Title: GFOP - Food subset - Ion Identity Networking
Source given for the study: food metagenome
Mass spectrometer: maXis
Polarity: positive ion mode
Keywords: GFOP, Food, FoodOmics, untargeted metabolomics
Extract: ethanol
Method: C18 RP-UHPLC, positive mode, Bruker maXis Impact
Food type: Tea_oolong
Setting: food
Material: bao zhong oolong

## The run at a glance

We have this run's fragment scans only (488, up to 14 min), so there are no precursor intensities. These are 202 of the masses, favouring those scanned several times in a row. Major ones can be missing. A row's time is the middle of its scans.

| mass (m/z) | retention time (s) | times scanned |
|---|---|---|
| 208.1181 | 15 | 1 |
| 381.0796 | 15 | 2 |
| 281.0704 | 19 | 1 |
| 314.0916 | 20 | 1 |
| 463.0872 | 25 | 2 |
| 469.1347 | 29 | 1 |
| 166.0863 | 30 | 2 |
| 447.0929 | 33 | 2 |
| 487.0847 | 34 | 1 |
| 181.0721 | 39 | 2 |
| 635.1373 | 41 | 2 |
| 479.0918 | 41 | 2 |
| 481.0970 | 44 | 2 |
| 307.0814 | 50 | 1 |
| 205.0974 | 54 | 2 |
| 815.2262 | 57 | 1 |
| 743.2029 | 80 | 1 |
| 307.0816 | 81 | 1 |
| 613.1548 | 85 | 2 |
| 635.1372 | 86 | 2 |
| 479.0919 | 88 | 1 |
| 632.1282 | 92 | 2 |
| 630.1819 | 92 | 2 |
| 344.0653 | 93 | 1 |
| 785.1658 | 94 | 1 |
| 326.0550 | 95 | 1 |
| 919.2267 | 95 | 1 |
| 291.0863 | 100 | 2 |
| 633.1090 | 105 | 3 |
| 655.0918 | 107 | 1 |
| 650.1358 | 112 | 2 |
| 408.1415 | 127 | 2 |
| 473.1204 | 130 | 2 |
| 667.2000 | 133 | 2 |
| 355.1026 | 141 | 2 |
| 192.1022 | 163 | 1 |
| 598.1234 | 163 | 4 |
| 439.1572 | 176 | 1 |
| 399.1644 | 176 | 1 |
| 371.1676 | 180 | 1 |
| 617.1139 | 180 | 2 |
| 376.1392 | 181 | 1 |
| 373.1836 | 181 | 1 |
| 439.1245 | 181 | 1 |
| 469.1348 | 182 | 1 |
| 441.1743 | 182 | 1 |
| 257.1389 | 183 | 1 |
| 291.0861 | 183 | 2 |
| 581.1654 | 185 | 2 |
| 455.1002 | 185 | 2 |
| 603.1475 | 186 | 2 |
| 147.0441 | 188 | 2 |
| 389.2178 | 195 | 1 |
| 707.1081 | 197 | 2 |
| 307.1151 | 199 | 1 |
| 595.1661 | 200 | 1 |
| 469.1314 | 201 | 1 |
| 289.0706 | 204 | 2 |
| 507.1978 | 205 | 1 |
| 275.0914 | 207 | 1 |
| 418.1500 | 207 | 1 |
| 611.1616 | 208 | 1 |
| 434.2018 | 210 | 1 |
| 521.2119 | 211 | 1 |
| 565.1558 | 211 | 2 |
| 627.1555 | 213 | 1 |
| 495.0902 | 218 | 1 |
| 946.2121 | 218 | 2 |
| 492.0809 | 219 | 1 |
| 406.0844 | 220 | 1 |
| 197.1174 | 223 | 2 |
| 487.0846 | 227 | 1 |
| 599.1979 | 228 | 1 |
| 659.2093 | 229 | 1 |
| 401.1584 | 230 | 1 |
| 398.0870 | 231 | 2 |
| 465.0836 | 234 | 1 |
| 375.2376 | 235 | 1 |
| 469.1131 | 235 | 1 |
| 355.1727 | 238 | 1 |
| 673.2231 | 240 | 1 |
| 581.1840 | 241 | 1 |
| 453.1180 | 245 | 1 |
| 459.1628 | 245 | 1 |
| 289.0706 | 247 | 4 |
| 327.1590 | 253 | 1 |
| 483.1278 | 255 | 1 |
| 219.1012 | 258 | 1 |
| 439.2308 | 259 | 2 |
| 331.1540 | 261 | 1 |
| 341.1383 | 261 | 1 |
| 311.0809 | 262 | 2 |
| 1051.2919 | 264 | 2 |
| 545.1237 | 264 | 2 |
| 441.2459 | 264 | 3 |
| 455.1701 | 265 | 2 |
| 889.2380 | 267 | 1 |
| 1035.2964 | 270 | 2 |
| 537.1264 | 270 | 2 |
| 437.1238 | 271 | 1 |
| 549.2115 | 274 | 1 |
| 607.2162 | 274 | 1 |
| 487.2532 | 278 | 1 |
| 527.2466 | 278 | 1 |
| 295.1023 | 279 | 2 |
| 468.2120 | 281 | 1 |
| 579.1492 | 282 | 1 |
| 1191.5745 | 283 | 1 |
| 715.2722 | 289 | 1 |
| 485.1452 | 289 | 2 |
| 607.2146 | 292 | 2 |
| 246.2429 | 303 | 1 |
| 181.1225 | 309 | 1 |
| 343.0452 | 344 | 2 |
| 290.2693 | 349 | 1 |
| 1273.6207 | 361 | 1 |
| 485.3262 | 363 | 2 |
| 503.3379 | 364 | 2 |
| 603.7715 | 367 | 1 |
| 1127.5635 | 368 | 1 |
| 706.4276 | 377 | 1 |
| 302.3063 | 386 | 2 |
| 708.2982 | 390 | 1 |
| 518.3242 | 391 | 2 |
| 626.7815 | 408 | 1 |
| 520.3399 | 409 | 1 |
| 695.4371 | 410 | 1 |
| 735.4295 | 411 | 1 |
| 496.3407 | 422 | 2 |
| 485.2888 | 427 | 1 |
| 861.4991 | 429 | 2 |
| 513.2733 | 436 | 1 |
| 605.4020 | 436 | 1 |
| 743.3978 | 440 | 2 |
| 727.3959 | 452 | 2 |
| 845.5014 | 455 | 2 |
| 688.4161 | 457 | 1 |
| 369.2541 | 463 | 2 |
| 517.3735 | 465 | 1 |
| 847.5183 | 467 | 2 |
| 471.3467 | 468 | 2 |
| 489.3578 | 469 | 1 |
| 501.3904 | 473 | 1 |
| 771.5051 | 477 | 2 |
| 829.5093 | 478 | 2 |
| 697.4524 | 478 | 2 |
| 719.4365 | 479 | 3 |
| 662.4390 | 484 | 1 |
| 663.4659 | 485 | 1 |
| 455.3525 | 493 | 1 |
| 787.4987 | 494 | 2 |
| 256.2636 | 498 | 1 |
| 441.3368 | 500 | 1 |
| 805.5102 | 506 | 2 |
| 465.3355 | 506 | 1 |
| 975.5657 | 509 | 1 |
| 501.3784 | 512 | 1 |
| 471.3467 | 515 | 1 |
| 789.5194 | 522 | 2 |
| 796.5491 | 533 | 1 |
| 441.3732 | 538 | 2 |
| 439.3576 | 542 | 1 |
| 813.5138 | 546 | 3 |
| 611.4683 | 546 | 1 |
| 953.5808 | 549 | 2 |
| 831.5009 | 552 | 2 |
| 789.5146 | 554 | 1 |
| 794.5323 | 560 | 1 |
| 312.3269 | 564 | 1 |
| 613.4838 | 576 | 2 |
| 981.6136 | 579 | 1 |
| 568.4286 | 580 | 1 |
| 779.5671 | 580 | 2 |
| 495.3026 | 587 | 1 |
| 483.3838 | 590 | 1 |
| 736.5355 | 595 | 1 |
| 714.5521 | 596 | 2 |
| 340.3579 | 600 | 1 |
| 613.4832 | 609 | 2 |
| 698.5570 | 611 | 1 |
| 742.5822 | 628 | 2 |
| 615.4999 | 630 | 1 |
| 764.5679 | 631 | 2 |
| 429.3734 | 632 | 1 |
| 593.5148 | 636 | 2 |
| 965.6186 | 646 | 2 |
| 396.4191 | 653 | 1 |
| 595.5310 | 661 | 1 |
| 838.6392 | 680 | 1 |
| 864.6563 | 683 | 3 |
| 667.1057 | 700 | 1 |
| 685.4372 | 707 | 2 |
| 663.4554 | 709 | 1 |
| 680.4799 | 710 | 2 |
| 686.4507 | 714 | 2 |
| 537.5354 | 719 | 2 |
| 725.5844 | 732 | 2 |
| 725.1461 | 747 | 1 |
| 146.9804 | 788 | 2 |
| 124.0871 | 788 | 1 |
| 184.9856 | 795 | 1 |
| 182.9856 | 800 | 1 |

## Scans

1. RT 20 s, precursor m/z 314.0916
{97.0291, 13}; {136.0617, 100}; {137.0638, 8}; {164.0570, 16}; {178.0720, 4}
[M+H]+ of C11H15N5O4S, probably 5'-Deoxy-5'-(methylsulfinyl)adenosine, C[S+]([O-])CC1OC(n2cnc3c(N)ncnc32)C(O)C1O. Class: 5'-deoxyribonucleosides.
Chance of each structure for C11H15N5O4S [M+H]+: 0.71 5'-Deoxy-5'-(methylsulfinyl)adenosine, C[S+]([O-])CC1OC(n2cnc3c(N)ncnc32)C(O)C1O | 0.29 something else

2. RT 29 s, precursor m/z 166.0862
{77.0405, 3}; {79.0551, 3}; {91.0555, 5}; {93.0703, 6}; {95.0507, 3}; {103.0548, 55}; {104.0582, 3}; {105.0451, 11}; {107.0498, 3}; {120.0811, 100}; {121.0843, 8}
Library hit: Phenylalanine; C9H11NO2; [M+H]+; NC(Cc1ccccc1)C(=O)O. Class: Organic acids and derivatives > Carboxylic acids and derivatives.

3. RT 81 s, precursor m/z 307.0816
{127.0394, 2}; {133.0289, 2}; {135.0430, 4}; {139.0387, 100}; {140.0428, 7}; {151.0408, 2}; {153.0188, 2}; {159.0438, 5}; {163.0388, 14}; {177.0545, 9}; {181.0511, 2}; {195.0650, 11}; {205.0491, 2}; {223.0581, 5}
[M+H]+, C15H14O7, Oc1cc(O)c2c(c1)OC(c1cc(O)c(O)c(O)c1)C(O)C2, Epigallocatechin [level 2]. Class: Phenylpropanoids and polyketides / Flavonoids.

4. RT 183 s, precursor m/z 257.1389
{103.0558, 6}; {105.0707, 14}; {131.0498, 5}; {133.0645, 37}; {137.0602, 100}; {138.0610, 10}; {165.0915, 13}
[M+H]+ of C13H20O5; best candidate, uncertain: 2-[4-(3-Hydroxypropyl)-2-methoxyphenoxy]-1,3-propanediol, COc1cc(CCCO)ccc1OC(CO)CO. Class: Phenol ethers.
Chance of each structure for C13H20O5 [M+H]+: 0.63 2-[4-(3-Hydroxypropyl)-2-methoxyphenoxy]-1,3-propanediol, COc1cc(CCCO)ccc1OC(CO)CO | 0.37 something else

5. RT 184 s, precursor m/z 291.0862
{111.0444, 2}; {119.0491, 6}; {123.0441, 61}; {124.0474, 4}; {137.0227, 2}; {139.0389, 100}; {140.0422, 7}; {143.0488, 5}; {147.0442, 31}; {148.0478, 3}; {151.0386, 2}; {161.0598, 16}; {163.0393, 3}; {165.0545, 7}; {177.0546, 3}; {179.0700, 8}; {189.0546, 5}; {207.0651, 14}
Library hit: epicatechin; C15H14O6; [M+H]+; Oc1cc(C2Oc3cc(O)cc(O)c3CC2O)ccc1O. Ambiguous: 3`,4,4`,5,7-Pentahydroxyflavan (Oc1cc(O)c2c(c1)OC(c1ccc(O)c(O)c1)CC2O) fits too. Belongs to Flavonoids.

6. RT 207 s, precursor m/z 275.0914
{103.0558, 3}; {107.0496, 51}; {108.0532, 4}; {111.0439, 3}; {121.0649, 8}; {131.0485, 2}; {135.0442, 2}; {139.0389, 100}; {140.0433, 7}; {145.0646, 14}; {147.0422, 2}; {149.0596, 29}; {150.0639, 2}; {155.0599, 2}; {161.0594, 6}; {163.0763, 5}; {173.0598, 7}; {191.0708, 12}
Putatively Afzelechin (C15H14O5, [M+H]+): Oc1ccc(C2Oc3cc(O)cc(O)c3CC2O)cc1. Belongs to Phenylpropanoids and polyketides > Flavonoids.

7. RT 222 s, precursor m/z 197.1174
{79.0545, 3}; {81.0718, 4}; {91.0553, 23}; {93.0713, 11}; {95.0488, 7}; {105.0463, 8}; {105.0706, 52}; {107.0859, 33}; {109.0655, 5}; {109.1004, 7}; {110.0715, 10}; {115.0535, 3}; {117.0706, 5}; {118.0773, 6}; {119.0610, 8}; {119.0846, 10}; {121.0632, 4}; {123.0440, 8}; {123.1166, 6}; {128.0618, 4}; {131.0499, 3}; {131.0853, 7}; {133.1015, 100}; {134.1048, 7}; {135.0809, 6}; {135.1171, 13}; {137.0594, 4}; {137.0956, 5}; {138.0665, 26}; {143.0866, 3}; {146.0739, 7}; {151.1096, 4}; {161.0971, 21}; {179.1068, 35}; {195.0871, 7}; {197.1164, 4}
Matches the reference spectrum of Loliolide. Formula C11H16O3, ion [M+H]+, structure CC1(C)CC(O)CC2(C)OC(=O)C=C12. Class: Organoheterocyclic compounds > Benzofurans.

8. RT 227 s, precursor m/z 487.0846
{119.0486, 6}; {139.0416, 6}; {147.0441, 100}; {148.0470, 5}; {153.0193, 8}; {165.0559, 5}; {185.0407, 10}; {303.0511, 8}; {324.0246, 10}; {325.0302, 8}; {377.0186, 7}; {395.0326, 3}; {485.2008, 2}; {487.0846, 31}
[M+Na]+ of C21H20O12; probably Hyperoside, O=c1c(OC2OC(CO)C(O)C(O)C2O)c(-c2ccc(O)c(O)c2)oc2cc(O)cc(O)c12 or a near isomer. Class: Flavonoids. A better scan would help confirm this.
Chance of each structure for C21H20O12 [M+Na]+: 0.27 Hyperoside, O=c1c(OC2OC(CO)C(O)C(O)C2O)c(-c2ccc(O)c(O)c2)oc2cc(O)cc(O)c12 | 0.08 Isoquercitroside, O=c1c(OC2OC(C(O)CO)C(O)C2O)c(-c2ccc(O)c(O)c2)oc2cc(O)cc(O)c12 | 0.03 O=c1c(OC2OC(CO)C(O)C(O)C2O)c(-c2cc(O)cc(O)c2)oc2cc(O)cc(O)c12 | 0.62 something else

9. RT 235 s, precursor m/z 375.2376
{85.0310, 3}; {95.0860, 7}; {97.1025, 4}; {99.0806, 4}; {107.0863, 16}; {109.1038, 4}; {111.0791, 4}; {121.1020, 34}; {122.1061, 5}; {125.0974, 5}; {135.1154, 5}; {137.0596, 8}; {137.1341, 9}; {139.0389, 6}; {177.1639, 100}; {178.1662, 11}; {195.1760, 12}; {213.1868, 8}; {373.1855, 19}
Linarionoside B, C19H34O7, [M+H]+, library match (level 2). SMILES CC1=C(CCC(C)OC2OC(CO)C(O)C(O)C2O)C(C)(C)CC(O)C1 Regioisomers cannot be ruled out by MS2. Compound class: Lipids and lipid-like molecules / Fatty Acyls.

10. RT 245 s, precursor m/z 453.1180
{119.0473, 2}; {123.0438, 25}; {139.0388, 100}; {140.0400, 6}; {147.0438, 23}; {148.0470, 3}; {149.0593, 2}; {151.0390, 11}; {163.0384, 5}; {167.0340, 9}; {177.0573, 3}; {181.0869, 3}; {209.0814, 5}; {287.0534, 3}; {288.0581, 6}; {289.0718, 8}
Tentatively Epigallocatechin 3-O-p-coumarate, O=C(C=Cc1ccc(O)cc1)OC1Cc2c(O)cc(O)cc2OC1c1cc(O)c(O)c(O)c1 or a related isomer (C24H20O9, [M+H]+). Class: Flavonoids.
Chance of each structure for C24H20O9 [M+H]+: 0.38 Epigallocatechin 3-O-p-coumarate, O=C(C=Cc1ccc(O)cc1)OC1Cc2c(O)cc(O)cc2OC1c1cc(O)c(O)c(O)c1 | 0.62 something else

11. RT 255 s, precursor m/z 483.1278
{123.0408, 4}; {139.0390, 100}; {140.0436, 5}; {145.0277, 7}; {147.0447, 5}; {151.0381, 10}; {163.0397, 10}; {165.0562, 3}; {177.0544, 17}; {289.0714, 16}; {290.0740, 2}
Tentatively Epigallocatechin-3-O-ferulate, COc1cc(C=CC(=O)OC2Cc3c(O)cc(O)cc3OC2c2cc(O)c(O)c(O)c2)ccc1O or a related isomer (C25H22O10, [M+H]+). Class: Flavonoids.
Chance of each structure for C25H22O10 [M+H]+: 0.36 Epigallocatechin-3-O-ferulate, COc1cc(C=CC(=O)OC2Cc3c(O)cc(O)cc3OC2c2cc(O)c(O)c(O)c2)ccc1O | 0.64 something else

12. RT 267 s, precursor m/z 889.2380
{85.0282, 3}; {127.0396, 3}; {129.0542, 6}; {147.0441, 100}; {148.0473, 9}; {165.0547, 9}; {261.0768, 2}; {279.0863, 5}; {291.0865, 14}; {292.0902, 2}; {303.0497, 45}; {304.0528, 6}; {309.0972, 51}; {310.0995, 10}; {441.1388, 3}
Putatively camelliquercetiside C (C41H44O22, [M+H]+): CC1OC(OCC2OC(Oc3c(-c4ccc(O)c(O)c4)oc4cc(O)cc(O)c4c3=O)C(OC(=O)C=Cc3ccc(O)cc3)C(OC3OCC(O)C(O)C3O)C2O)C(O)C(O)C1O No standard was run, so an isomer is possible. Compound class: Flavonoids.

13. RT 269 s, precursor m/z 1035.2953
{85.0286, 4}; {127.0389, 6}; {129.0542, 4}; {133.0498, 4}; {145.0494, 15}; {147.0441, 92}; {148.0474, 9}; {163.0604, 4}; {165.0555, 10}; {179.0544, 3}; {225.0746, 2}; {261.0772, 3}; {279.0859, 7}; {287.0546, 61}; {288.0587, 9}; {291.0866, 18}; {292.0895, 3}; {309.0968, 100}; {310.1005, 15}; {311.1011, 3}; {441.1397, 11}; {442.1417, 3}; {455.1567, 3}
Tentatively CC1OC(OCC2OC(Oc3c(-c4ccc(O)cc4)oc4cc(O)cc(O)c4c3=O)C(OC(=O)C=Cc3ccc(O)cc3)C(OC3OCC(O)C(O)C3O)C2O)C(O)C(OC2OC(CO)C(O)C(O)C2O)C1O or a related isomer (C47H54O26, [M+H]+). Class: Flavonoids.
Chance of each structure for C47H54O26 [M+H]+: 0.40 CC1OC(OCC2OC(Oc3c(-c4ccc(O)cc4)oc4cc(O)cc(O)c4c3=O)C(OC(=O)C=Cc3ccc(O)cc3)C(OC3OCC(O)C(O)C3O)C2O)C(O)C(OC2OC(CO)C(O)C(O)C2O)C1O | 0.04 CC1OC(OCC2OC(Oc3c(-c4ccc(O)cc4)oc4cc(O)cc(O)c4c3=O)C(OC(=O)C=Cc3ccc(O)cc3)C(OC3OC(CO)C(O)C(O)C3O)C2O)C(O)C(OC2OCC(O)C(O)C2O)C1O (in silico) | 0.56 something else

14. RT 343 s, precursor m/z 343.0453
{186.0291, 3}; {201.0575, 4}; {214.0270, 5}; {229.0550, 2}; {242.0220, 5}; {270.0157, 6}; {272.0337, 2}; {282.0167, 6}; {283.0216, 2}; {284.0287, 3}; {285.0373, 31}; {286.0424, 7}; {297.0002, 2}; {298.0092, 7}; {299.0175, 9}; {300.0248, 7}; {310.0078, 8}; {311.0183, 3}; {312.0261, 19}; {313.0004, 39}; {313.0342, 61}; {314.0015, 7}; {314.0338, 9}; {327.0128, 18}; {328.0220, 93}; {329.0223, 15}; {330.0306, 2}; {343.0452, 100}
Mass differences fit CH2O to 313.0342. [M+H]+ of C17H10O8; best candidate, uncertain: COc1cc2c(=O)oc3c4c(cc5c(=O)oc(c1OC)c2c35)OCO4.
Chance of each structure for C17H10O8 [M+H]+: 0.52 COc1cc2c(=O)oc3c4c(cc5c(=O)oc(c1OC)c2c35)OCO4 | 0.48 something else

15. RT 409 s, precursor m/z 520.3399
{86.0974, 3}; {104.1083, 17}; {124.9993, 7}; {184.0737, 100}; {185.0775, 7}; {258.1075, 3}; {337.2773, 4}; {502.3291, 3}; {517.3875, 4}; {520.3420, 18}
Fragments are those of a lysophosphatidylcholine. Mass fits LPC 18:2, C26H50NO7P, as [M+H]+.

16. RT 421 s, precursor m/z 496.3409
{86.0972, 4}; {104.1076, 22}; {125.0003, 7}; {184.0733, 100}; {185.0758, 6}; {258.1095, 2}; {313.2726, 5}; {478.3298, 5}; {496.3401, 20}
Lipid: LPC 16:0 (C24H50NO7P, [M+H]+).

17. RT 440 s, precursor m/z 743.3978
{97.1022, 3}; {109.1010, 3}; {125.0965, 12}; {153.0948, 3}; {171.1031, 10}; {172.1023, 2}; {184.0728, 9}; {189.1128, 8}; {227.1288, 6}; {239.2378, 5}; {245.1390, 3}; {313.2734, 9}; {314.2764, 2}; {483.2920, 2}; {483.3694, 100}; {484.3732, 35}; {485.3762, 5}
A weak lead: PI 25:1;O2, C34H63O15P, [M+H]+.

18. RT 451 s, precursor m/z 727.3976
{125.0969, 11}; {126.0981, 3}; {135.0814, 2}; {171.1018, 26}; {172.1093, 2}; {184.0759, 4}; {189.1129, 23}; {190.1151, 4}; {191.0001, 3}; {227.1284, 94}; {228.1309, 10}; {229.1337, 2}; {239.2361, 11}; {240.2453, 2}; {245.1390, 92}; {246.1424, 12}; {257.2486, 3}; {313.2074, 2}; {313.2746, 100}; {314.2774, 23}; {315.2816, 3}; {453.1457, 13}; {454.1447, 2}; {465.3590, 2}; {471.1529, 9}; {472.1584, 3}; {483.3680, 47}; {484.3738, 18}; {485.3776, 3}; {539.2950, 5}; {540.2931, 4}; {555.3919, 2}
A weak lead: SQDG 25:1;O2, C34H62O14S, [M+H]+.

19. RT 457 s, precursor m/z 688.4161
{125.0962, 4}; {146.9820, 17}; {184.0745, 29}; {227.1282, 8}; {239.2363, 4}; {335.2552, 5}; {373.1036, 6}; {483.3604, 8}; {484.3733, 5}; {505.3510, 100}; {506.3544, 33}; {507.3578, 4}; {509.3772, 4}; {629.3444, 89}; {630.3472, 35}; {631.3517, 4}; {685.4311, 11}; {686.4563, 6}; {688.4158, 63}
Mass differences fit C3H9N to 629.3444. A weak lead: PC 25:1;O2, C33H64NO10P, [M+Na]+.

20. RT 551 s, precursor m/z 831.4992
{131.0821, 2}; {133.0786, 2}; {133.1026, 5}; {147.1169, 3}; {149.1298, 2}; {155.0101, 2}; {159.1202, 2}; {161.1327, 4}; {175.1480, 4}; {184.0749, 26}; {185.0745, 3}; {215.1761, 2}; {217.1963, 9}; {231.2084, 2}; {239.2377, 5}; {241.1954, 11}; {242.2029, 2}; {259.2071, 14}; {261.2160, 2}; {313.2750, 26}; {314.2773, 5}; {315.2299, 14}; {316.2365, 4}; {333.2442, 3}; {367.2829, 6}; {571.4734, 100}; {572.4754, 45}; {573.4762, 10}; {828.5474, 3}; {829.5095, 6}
A weak lead: PI 34:4, C43H75O13P, [M+H]+.

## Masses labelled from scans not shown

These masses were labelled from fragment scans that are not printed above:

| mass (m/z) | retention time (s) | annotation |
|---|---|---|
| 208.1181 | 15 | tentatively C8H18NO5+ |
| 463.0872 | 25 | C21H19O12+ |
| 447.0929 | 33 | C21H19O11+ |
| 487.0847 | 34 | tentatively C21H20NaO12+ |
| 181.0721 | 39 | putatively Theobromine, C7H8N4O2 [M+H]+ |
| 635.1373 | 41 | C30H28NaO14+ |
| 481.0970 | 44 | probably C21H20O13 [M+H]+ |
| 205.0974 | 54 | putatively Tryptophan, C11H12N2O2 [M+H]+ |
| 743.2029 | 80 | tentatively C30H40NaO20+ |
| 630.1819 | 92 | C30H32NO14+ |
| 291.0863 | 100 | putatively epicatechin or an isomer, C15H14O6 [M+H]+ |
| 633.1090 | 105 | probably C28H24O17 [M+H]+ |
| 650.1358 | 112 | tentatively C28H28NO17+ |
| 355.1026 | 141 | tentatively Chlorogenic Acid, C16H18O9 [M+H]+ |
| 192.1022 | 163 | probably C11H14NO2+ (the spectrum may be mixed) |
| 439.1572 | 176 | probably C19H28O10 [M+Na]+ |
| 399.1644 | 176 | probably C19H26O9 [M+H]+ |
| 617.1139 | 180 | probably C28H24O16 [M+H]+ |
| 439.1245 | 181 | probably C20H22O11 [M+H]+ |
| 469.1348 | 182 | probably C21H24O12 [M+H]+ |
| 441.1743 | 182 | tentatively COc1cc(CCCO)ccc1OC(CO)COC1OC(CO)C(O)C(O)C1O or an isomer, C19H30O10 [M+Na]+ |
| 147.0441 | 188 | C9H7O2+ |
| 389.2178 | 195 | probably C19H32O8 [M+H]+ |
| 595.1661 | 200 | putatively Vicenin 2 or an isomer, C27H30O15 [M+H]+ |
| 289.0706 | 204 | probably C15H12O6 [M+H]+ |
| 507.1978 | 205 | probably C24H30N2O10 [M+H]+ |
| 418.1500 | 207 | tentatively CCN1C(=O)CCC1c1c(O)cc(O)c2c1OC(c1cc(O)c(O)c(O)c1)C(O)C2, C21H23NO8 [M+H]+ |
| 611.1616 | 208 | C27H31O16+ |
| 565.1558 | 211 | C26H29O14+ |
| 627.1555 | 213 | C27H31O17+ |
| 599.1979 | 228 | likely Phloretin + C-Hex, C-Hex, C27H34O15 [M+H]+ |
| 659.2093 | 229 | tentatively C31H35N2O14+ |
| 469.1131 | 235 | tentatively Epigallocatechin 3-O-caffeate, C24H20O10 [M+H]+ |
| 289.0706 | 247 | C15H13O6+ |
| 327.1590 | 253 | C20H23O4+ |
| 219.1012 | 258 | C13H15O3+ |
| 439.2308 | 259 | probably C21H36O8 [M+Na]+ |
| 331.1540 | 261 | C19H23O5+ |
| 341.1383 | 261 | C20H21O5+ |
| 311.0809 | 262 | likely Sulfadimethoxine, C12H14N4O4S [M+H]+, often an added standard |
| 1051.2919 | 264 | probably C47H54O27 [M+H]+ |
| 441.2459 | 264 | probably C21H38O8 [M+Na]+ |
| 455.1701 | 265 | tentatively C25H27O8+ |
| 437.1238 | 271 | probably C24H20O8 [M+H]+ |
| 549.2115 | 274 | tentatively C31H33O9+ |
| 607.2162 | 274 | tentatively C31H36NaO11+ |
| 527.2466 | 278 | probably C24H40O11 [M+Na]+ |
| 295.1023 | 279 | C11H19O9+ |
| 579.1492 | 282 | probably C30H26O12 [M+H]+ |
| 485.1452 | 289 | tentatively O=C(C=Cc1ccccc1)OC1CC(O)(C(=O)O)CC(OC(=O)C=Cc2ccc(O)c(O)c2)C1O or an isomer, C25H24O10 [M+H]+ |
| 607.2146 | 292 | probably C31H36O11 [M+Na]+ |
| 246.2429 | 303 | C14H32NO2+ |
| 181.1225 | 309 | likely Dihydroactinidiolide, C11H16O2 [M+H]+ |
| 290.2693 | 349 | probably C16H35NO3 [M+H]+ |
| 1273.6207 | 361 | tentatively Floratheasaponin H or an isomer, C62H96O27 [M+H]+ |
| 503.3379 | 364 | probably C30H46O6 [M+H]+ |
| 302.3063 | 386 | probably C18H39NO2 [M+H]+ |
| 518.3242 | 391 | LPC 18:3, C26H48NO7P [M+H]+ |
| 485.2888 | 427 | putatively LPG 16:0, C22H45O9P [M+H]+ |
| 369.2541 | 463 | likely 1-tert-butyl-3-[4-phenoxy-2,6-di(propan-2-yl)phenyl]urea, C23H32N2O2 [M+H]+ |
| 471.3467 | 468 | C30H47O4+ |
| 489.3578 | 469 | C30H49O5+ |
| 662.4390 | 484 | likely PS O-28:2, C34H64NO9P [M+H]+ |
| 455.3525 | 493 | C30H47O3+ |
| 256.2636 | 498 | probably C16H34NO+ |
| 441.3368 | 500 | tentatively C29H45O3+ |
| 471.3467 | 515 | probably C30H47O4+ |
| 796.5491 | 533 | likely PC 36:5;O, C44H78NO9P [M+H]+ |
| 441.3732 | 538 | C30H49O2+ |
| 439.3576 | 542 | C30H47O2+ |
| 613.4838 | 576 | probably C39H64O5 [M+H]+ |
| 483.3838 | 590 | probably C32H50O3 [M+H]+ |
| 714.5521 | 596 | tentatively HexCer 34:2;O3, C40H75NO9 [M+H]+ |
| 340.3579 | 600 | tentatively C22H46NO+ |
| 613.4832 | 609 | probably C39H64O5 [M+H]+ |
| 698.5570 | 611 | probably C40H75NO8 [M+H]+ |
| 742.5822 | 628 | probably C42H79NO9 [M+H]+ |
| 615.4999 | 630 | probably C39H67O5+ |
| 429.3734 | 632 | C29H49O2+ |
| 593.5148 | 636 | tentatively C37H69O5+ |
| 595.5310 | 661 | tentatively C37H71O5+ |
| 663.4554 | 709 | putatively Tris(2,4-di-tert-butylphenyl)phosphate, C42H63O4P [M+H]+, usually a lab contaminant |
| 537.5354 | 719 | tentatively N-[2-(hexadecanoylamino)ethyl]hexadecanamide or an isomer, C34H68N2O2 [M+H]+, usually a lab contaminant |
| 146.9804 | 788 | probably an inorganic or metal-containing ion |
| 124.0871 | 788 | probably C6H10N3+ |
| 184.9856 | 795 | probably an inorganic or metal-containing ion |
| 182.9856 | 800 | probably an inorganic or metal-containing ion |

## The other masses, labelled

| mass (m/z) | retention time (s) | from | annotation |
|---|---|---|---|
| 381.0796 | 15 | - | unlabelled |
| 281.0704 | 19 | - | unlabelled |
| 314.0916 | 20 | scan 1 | likely 5'-Deoxy-5'-(methylsulfinyl)adenosine, C11H15N5O4S [M+H]+ |
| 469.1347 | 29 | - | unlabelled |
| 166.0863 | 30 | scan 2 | putatively Phenylalanine, C9H11NO2 [M+H]+ |
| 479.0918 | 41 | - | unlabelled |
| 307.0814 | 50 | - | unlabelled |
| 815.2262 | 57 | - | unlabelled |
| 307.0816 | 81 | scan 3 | putatively Epigallocatechin, C15H14O7 [M+H]+ |
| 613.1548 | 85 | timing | probably [2M+H]+ of the molecule that gives 307.0816 (putatively Epigallocatechin) |
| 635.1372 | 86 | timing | probably [2M+Na]+ of the molecule that gives 307.0816 (putatively Epigallocatechin) |
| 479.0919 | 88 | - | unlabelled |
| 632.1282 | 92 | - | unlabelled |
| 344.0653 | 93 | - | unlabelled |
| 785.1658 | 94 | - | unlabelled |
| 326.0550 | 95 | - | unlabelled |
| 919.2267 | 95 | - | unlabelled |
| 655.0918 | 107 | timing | probably [M+Na]+ of the molecule that gives 633.1090 (C28H24O17) |
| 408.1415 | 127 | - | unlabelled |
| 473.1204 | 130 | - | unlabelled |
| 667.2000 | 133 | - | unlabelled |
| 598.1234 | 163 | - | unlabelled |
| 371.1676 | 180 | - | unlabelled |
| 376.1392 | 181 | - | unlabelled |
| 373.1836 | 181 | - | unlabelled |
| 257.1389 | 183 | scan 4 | tentatively 2-[4-(3-Hydroxypropyl)-2-methoxyphenoxy]-1,3-propanediol, C13H20O5 [M+H]+ |
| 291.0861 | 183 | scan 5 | putatively epicatechin or an isomer, C15H14O6 [M+H]+ |
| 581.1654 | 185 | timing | probably [2M+H]+ of the molecule that gives 291.0861 (putatively epicatechin or an isomer) |
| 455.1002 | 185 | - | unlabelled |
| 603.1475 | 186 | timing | probably [2M+Na]+ of the molecule that gives 291.0861 (putatively epicatechin or an isomer) |
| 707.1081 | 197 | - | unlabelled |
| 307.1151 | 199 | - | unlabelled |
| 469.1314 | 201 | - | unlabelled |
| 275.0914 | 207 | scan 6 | putatively Afzelechin, C15H14O5 [M+H]+ |
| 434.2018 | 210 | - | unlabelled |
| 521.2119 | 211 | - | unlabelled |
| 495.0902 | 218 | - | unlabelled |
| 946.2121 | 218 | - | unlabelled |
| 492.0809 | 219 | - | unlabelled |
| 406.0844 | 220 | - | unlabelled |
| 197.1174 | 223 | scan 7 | putatively Loliolide, C11H16O3 [M+H]+ |
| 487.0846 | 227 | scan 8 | likely Hyperoside or an isomer, C21H20O12 [M+Na]+ |
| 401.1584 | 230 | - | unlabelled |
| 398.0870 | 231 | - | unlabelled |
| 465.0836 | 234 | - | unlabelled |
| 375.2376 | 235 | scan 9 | putatively Linarionoside B or an isomer, C19H34O7 [M+H]+ |
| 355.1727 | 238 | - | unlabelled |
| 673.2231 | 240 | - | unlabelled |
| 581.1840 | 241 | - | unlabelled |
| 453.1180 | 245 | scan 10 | tentatively Epigallocatechin 3-O-p-coumarate or an isomer, C24H20O9 [M+H]+ |
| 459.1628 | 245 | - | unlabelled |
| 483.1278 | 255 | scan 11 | tentatively Epigallocatechin-3-O-ferulate or an isomer, C25H22O10 [M+H]+ |
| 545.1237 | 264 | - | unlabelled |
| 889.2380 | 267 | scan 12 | putatively camelliquercetiside C or an isomer, C41H44O22 [M+H]+ |
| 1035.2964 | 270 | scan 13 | tentatively CC1OC(OCC2OC(Oc3c(-c4ccc(O)cc4)oc4cc(O)cc(O)c4c3=O)C(OC(=O)C=Cc3ccc(O)cc3)C(OC3OCC(O)C(O)C3O)C2O)C(O)C(OC2OC(CO)C(O)C(O)C2O)C1O or an isomer, C47H54O26 [M+H]+ |
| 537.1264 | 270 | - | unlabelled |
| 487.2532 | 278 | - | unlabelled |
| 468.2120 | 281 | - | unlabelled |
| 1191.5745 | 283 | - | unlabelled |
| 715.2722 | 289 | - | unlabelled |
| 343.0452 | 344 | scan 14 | tentatively COc1cc2c(=O)oc3c4c(cc5c(=O)oc(c1OC)c2c35)OCO4, C17H10O8 [M+H]+ |
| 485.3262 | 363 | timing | probably [M+H-H2O]+ of the molecule that gives 503.3379 (C30H46O6) |
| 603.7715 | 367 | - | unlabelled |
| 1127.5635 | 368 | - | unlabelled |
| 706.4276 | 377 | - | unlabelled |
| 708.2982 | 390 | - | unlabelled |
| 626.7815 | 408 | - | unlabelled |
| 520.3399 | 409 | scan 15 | LPC 18:2, C26H50NO7P [M+H]+ |
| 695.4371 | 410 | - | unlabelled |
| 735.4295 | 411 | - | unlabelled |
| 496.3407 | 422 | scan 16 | LPC 16:0, C24H50NO7P [M+H]+ |
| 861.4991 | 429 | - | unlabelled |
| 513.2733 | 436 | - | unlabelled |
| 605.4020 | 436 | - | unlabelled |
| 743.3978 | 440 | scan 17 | tentatively PI 25:1;O2, C34H63O15P [M+H]+ |
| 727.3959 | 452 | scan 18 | tentatively SQDG 25:1;O2, C34H62O14S [M+H]+ |
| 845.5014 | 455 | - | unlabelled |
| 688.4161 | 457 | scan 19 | tentatively PC 25:1;O2, C33H64NO10P [M+Na]+ |
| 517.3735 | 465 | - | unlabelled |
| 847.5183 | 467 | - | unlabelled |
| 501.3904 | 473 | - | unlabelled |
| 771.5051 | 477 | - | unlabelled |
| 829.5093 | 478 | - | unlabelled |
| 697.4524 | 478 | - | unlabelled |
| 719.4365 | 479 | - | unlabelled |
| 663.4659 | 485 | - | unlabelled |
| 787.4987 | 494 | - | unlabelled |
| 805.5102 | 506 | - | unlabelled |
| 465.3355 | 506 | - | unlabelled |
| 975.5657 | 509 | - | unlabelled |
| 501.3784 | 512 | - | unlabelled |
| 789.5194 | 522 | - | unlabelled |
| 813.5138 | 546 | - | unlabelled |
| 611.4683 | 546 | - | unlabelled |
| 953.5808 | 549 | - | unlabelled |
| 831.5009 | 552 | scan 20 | tentatively PI 34:4, C43H75O13P [M+H]+ |
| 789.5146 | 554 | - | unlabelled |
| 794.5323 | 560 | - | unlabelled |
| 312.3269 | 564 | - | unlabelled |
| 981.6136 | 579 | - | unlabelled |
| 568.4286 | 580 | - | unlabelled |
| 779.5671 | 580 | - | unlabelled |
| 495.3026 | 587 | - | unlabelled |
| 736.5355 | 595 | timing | probably [M+Na]+ of the molecule that gives 714.5521 (tentatively HexCer 34:2;O3) |
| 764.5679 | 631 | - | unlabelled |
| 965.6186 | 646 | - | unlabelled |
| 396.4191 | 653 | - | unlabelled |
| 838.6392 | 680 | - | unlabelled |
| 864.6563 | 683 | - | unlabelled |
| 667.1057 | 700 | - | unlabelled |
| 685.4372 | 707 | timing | probably [M+Na]+ of the molecule that gives 663.4554 (putatively Tris(2,4-di-tert-butylphenyl)phosphate), usually a lab contaminant |
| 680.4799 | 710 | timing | probably [M+NH4]+ of the molecule that gives 663.4554 (putatively Tris(2,4-di-tert-butylphenyl)phosphate), usually a lab contaminant |
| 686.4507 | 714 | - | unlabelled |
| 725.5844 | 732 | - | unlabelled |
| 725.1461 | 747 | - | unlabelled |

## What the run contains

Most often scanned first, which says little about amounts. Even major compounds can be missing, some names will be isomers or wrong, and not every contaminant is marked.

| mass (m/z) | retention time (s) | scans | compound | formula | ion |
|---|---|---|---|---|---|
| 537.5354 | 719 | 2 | tentatively N-[2-(hexadecanoylamino)ethyl]hexadecanamide or an isomer, usually a lab contaminant | C34H68N2O2 | [M+H]+ |
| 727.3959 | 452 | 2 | tentatively SQDG 25:1;O2 | C34H62O14S | [M+H]+ |
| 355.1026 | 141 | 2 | tentatively Chlorogenic Acid | C16H18O9 | [M+H]+ |
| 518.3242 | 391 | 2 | LPC 18:3 | C26H48NO7P | [M+H]+ |
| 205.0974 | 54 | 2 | putatively Tryptophan | C11H12N2O2 | [M+H]+ |
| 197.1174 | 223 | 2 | putatively Loliolide | C11H16O3 | [M+H]+ |
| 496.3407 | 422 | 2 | LPC 16:0 | C24H50NO7P | [M+H]+ |
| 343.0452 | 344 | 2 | tentatively COc1cc2c(=O)oc3c4c(cc5c(=O)oc(c1OC)c2c35)OCO4 | C17H10O8 | [M+H]+ |
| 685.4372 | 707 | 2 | putatively Tris(2,4-di-tert-butylphenyl)phosphate, usually a lab contaminant | C42H63O4P | probably [M+Na]+ |
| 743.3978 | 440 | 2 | tentatively PI 25:1;O2 | C34H63O15P | [M+H]+ |
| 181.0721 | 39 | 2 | putatively Theobromine | C7H8N4O2 | [M+H]+ |
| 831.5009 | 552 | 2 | tentatively PI 34:4 | C43H75O13P | [M+H]+ |
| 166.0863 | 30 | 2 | putatively Phenylalanine | C9H11NO2 | [M+H]+ |
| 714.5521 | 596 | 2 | tentatively HexCer 34:2;O3 | C40H75NO9 | [M+H]+ |
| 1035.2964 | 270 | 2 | tentatively CC1OC(OCC2OC(Oc3c(-c4ccc(O)cc4)oc4cc(O)cc(O)c4c3=O)C(OC(=O)C=Cc3ccc(O)cc3)C(OC3OCC(O)C(O)C3O)C2O)C(O)C(OC2OC(CO)C(O)C(O)C2O)C1O or an isomer | C47H54O26 | [M+H]+ |
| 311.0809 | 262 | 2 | likely Sulfadimethoxine, often an added standard | C12H14N4O4S | [M+H]+ |
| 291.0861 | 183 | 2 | putatively epicatechin or an isomer | C15H14O6 | [M+H]+ |
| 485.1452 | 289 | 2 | tentatively O=C(C=Cc1ccccc1)OC1CC(O)(C(=O)O)CC(OC(=O)C=Cc2ccc(O)c(O)c2)C1O or an isomer | C25H24O10 | [M+H]+ |
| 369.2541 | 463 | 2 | likely 1-tert-butyl-3-[4-phenoxy-2,6-di(propan-2-yl)phenyl]urea | C23H32N2O2 | [M+H]+ |
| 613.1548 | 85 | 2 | putatively Epigallocatechin | C15H14O7 | probably [2M+H]+ |
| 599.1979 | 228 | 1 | likely Phloretin + C-Hex, C-Hex | C27H34O15 | [M+H]+ |
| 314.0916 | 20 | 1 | likely 5'-Deoxy-5'-(methylsulfinyl)adenosine | C11H15N5O4S | [M+H]+ |
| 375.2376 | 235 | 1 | putatively Linarionoside B or an isomer | C19H34O7 | [M+H]+ |
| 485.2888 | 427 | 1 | putatively LPG 16:0 | C22H45O9P | [M+H]+ |
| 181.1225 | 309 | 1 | likely Dihydroactinidiolide | C11H16O2 | [M+H]+ |
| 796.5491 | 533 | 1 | likely PC 36:5;O | C44H78NO9P | [M+H]+ |
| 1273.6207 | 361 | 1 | tentatively Floratheasaponin H or an isomer | C62H96O27 | [M+H]+ |
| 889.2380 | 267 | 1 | putatively camelliquercetiside C or an isomer | C41H44O22 | [M+H]+ |
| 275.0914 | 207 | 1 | putatively Afzelechin | C15H14O5 | [M+H]+ |
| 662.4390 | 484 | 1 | likely PS O-28:2 | C34H64NO9P | [M+H]+ |
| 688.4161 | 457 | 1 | tentatively PC 25:1;O2 | C33H64NO10P | [M+Na]+ |
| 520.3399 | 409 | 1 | LPC 18:2 | C26H50NO7P | [M+H]+ |
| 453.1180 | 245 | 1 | tentatively Epigallocatechin 3-O-p-coumarate or an isomer | C24H20O9 | [M+H]+ |
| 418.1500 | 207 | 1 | tentatively CCN1C(=O)CCC1c1c(O)cc(O)c2c1OC(c1cc(O)c(O)c(O)c1)C(O)C2 | C21H23NO8 | [M+H]+ |
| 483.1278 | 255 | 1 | tentatively Epigallocatechin-3-O-ferulate or an isomer | C25H22O10 | [M+H]+ |
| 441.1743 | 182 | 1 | tentatively COc1cc(CCCO)ccc1OC(CO)COC1OC(CO)C(O)C(O)C1O or an isomer | C19H30O10 | [M+Na]+ |
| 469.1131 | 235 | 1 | tentatively Epigallocatechin 3-O-caffeate | C24H20O10 | [M+H]+ |
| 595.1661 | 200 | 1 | putatively Vicenin 2 or an isomer | C27H30O15 | [M+H]+ |
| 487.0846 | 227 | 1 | likely Hyperoside or an isomer | C21H20O12 | [M+Na]+ |
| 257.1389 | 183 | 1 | tentatively 2-[4-(3-Hydroxypropyl)-2-methoxyphenoxy]-1,3-propanediol | C13H20O5 | [M+H]+ |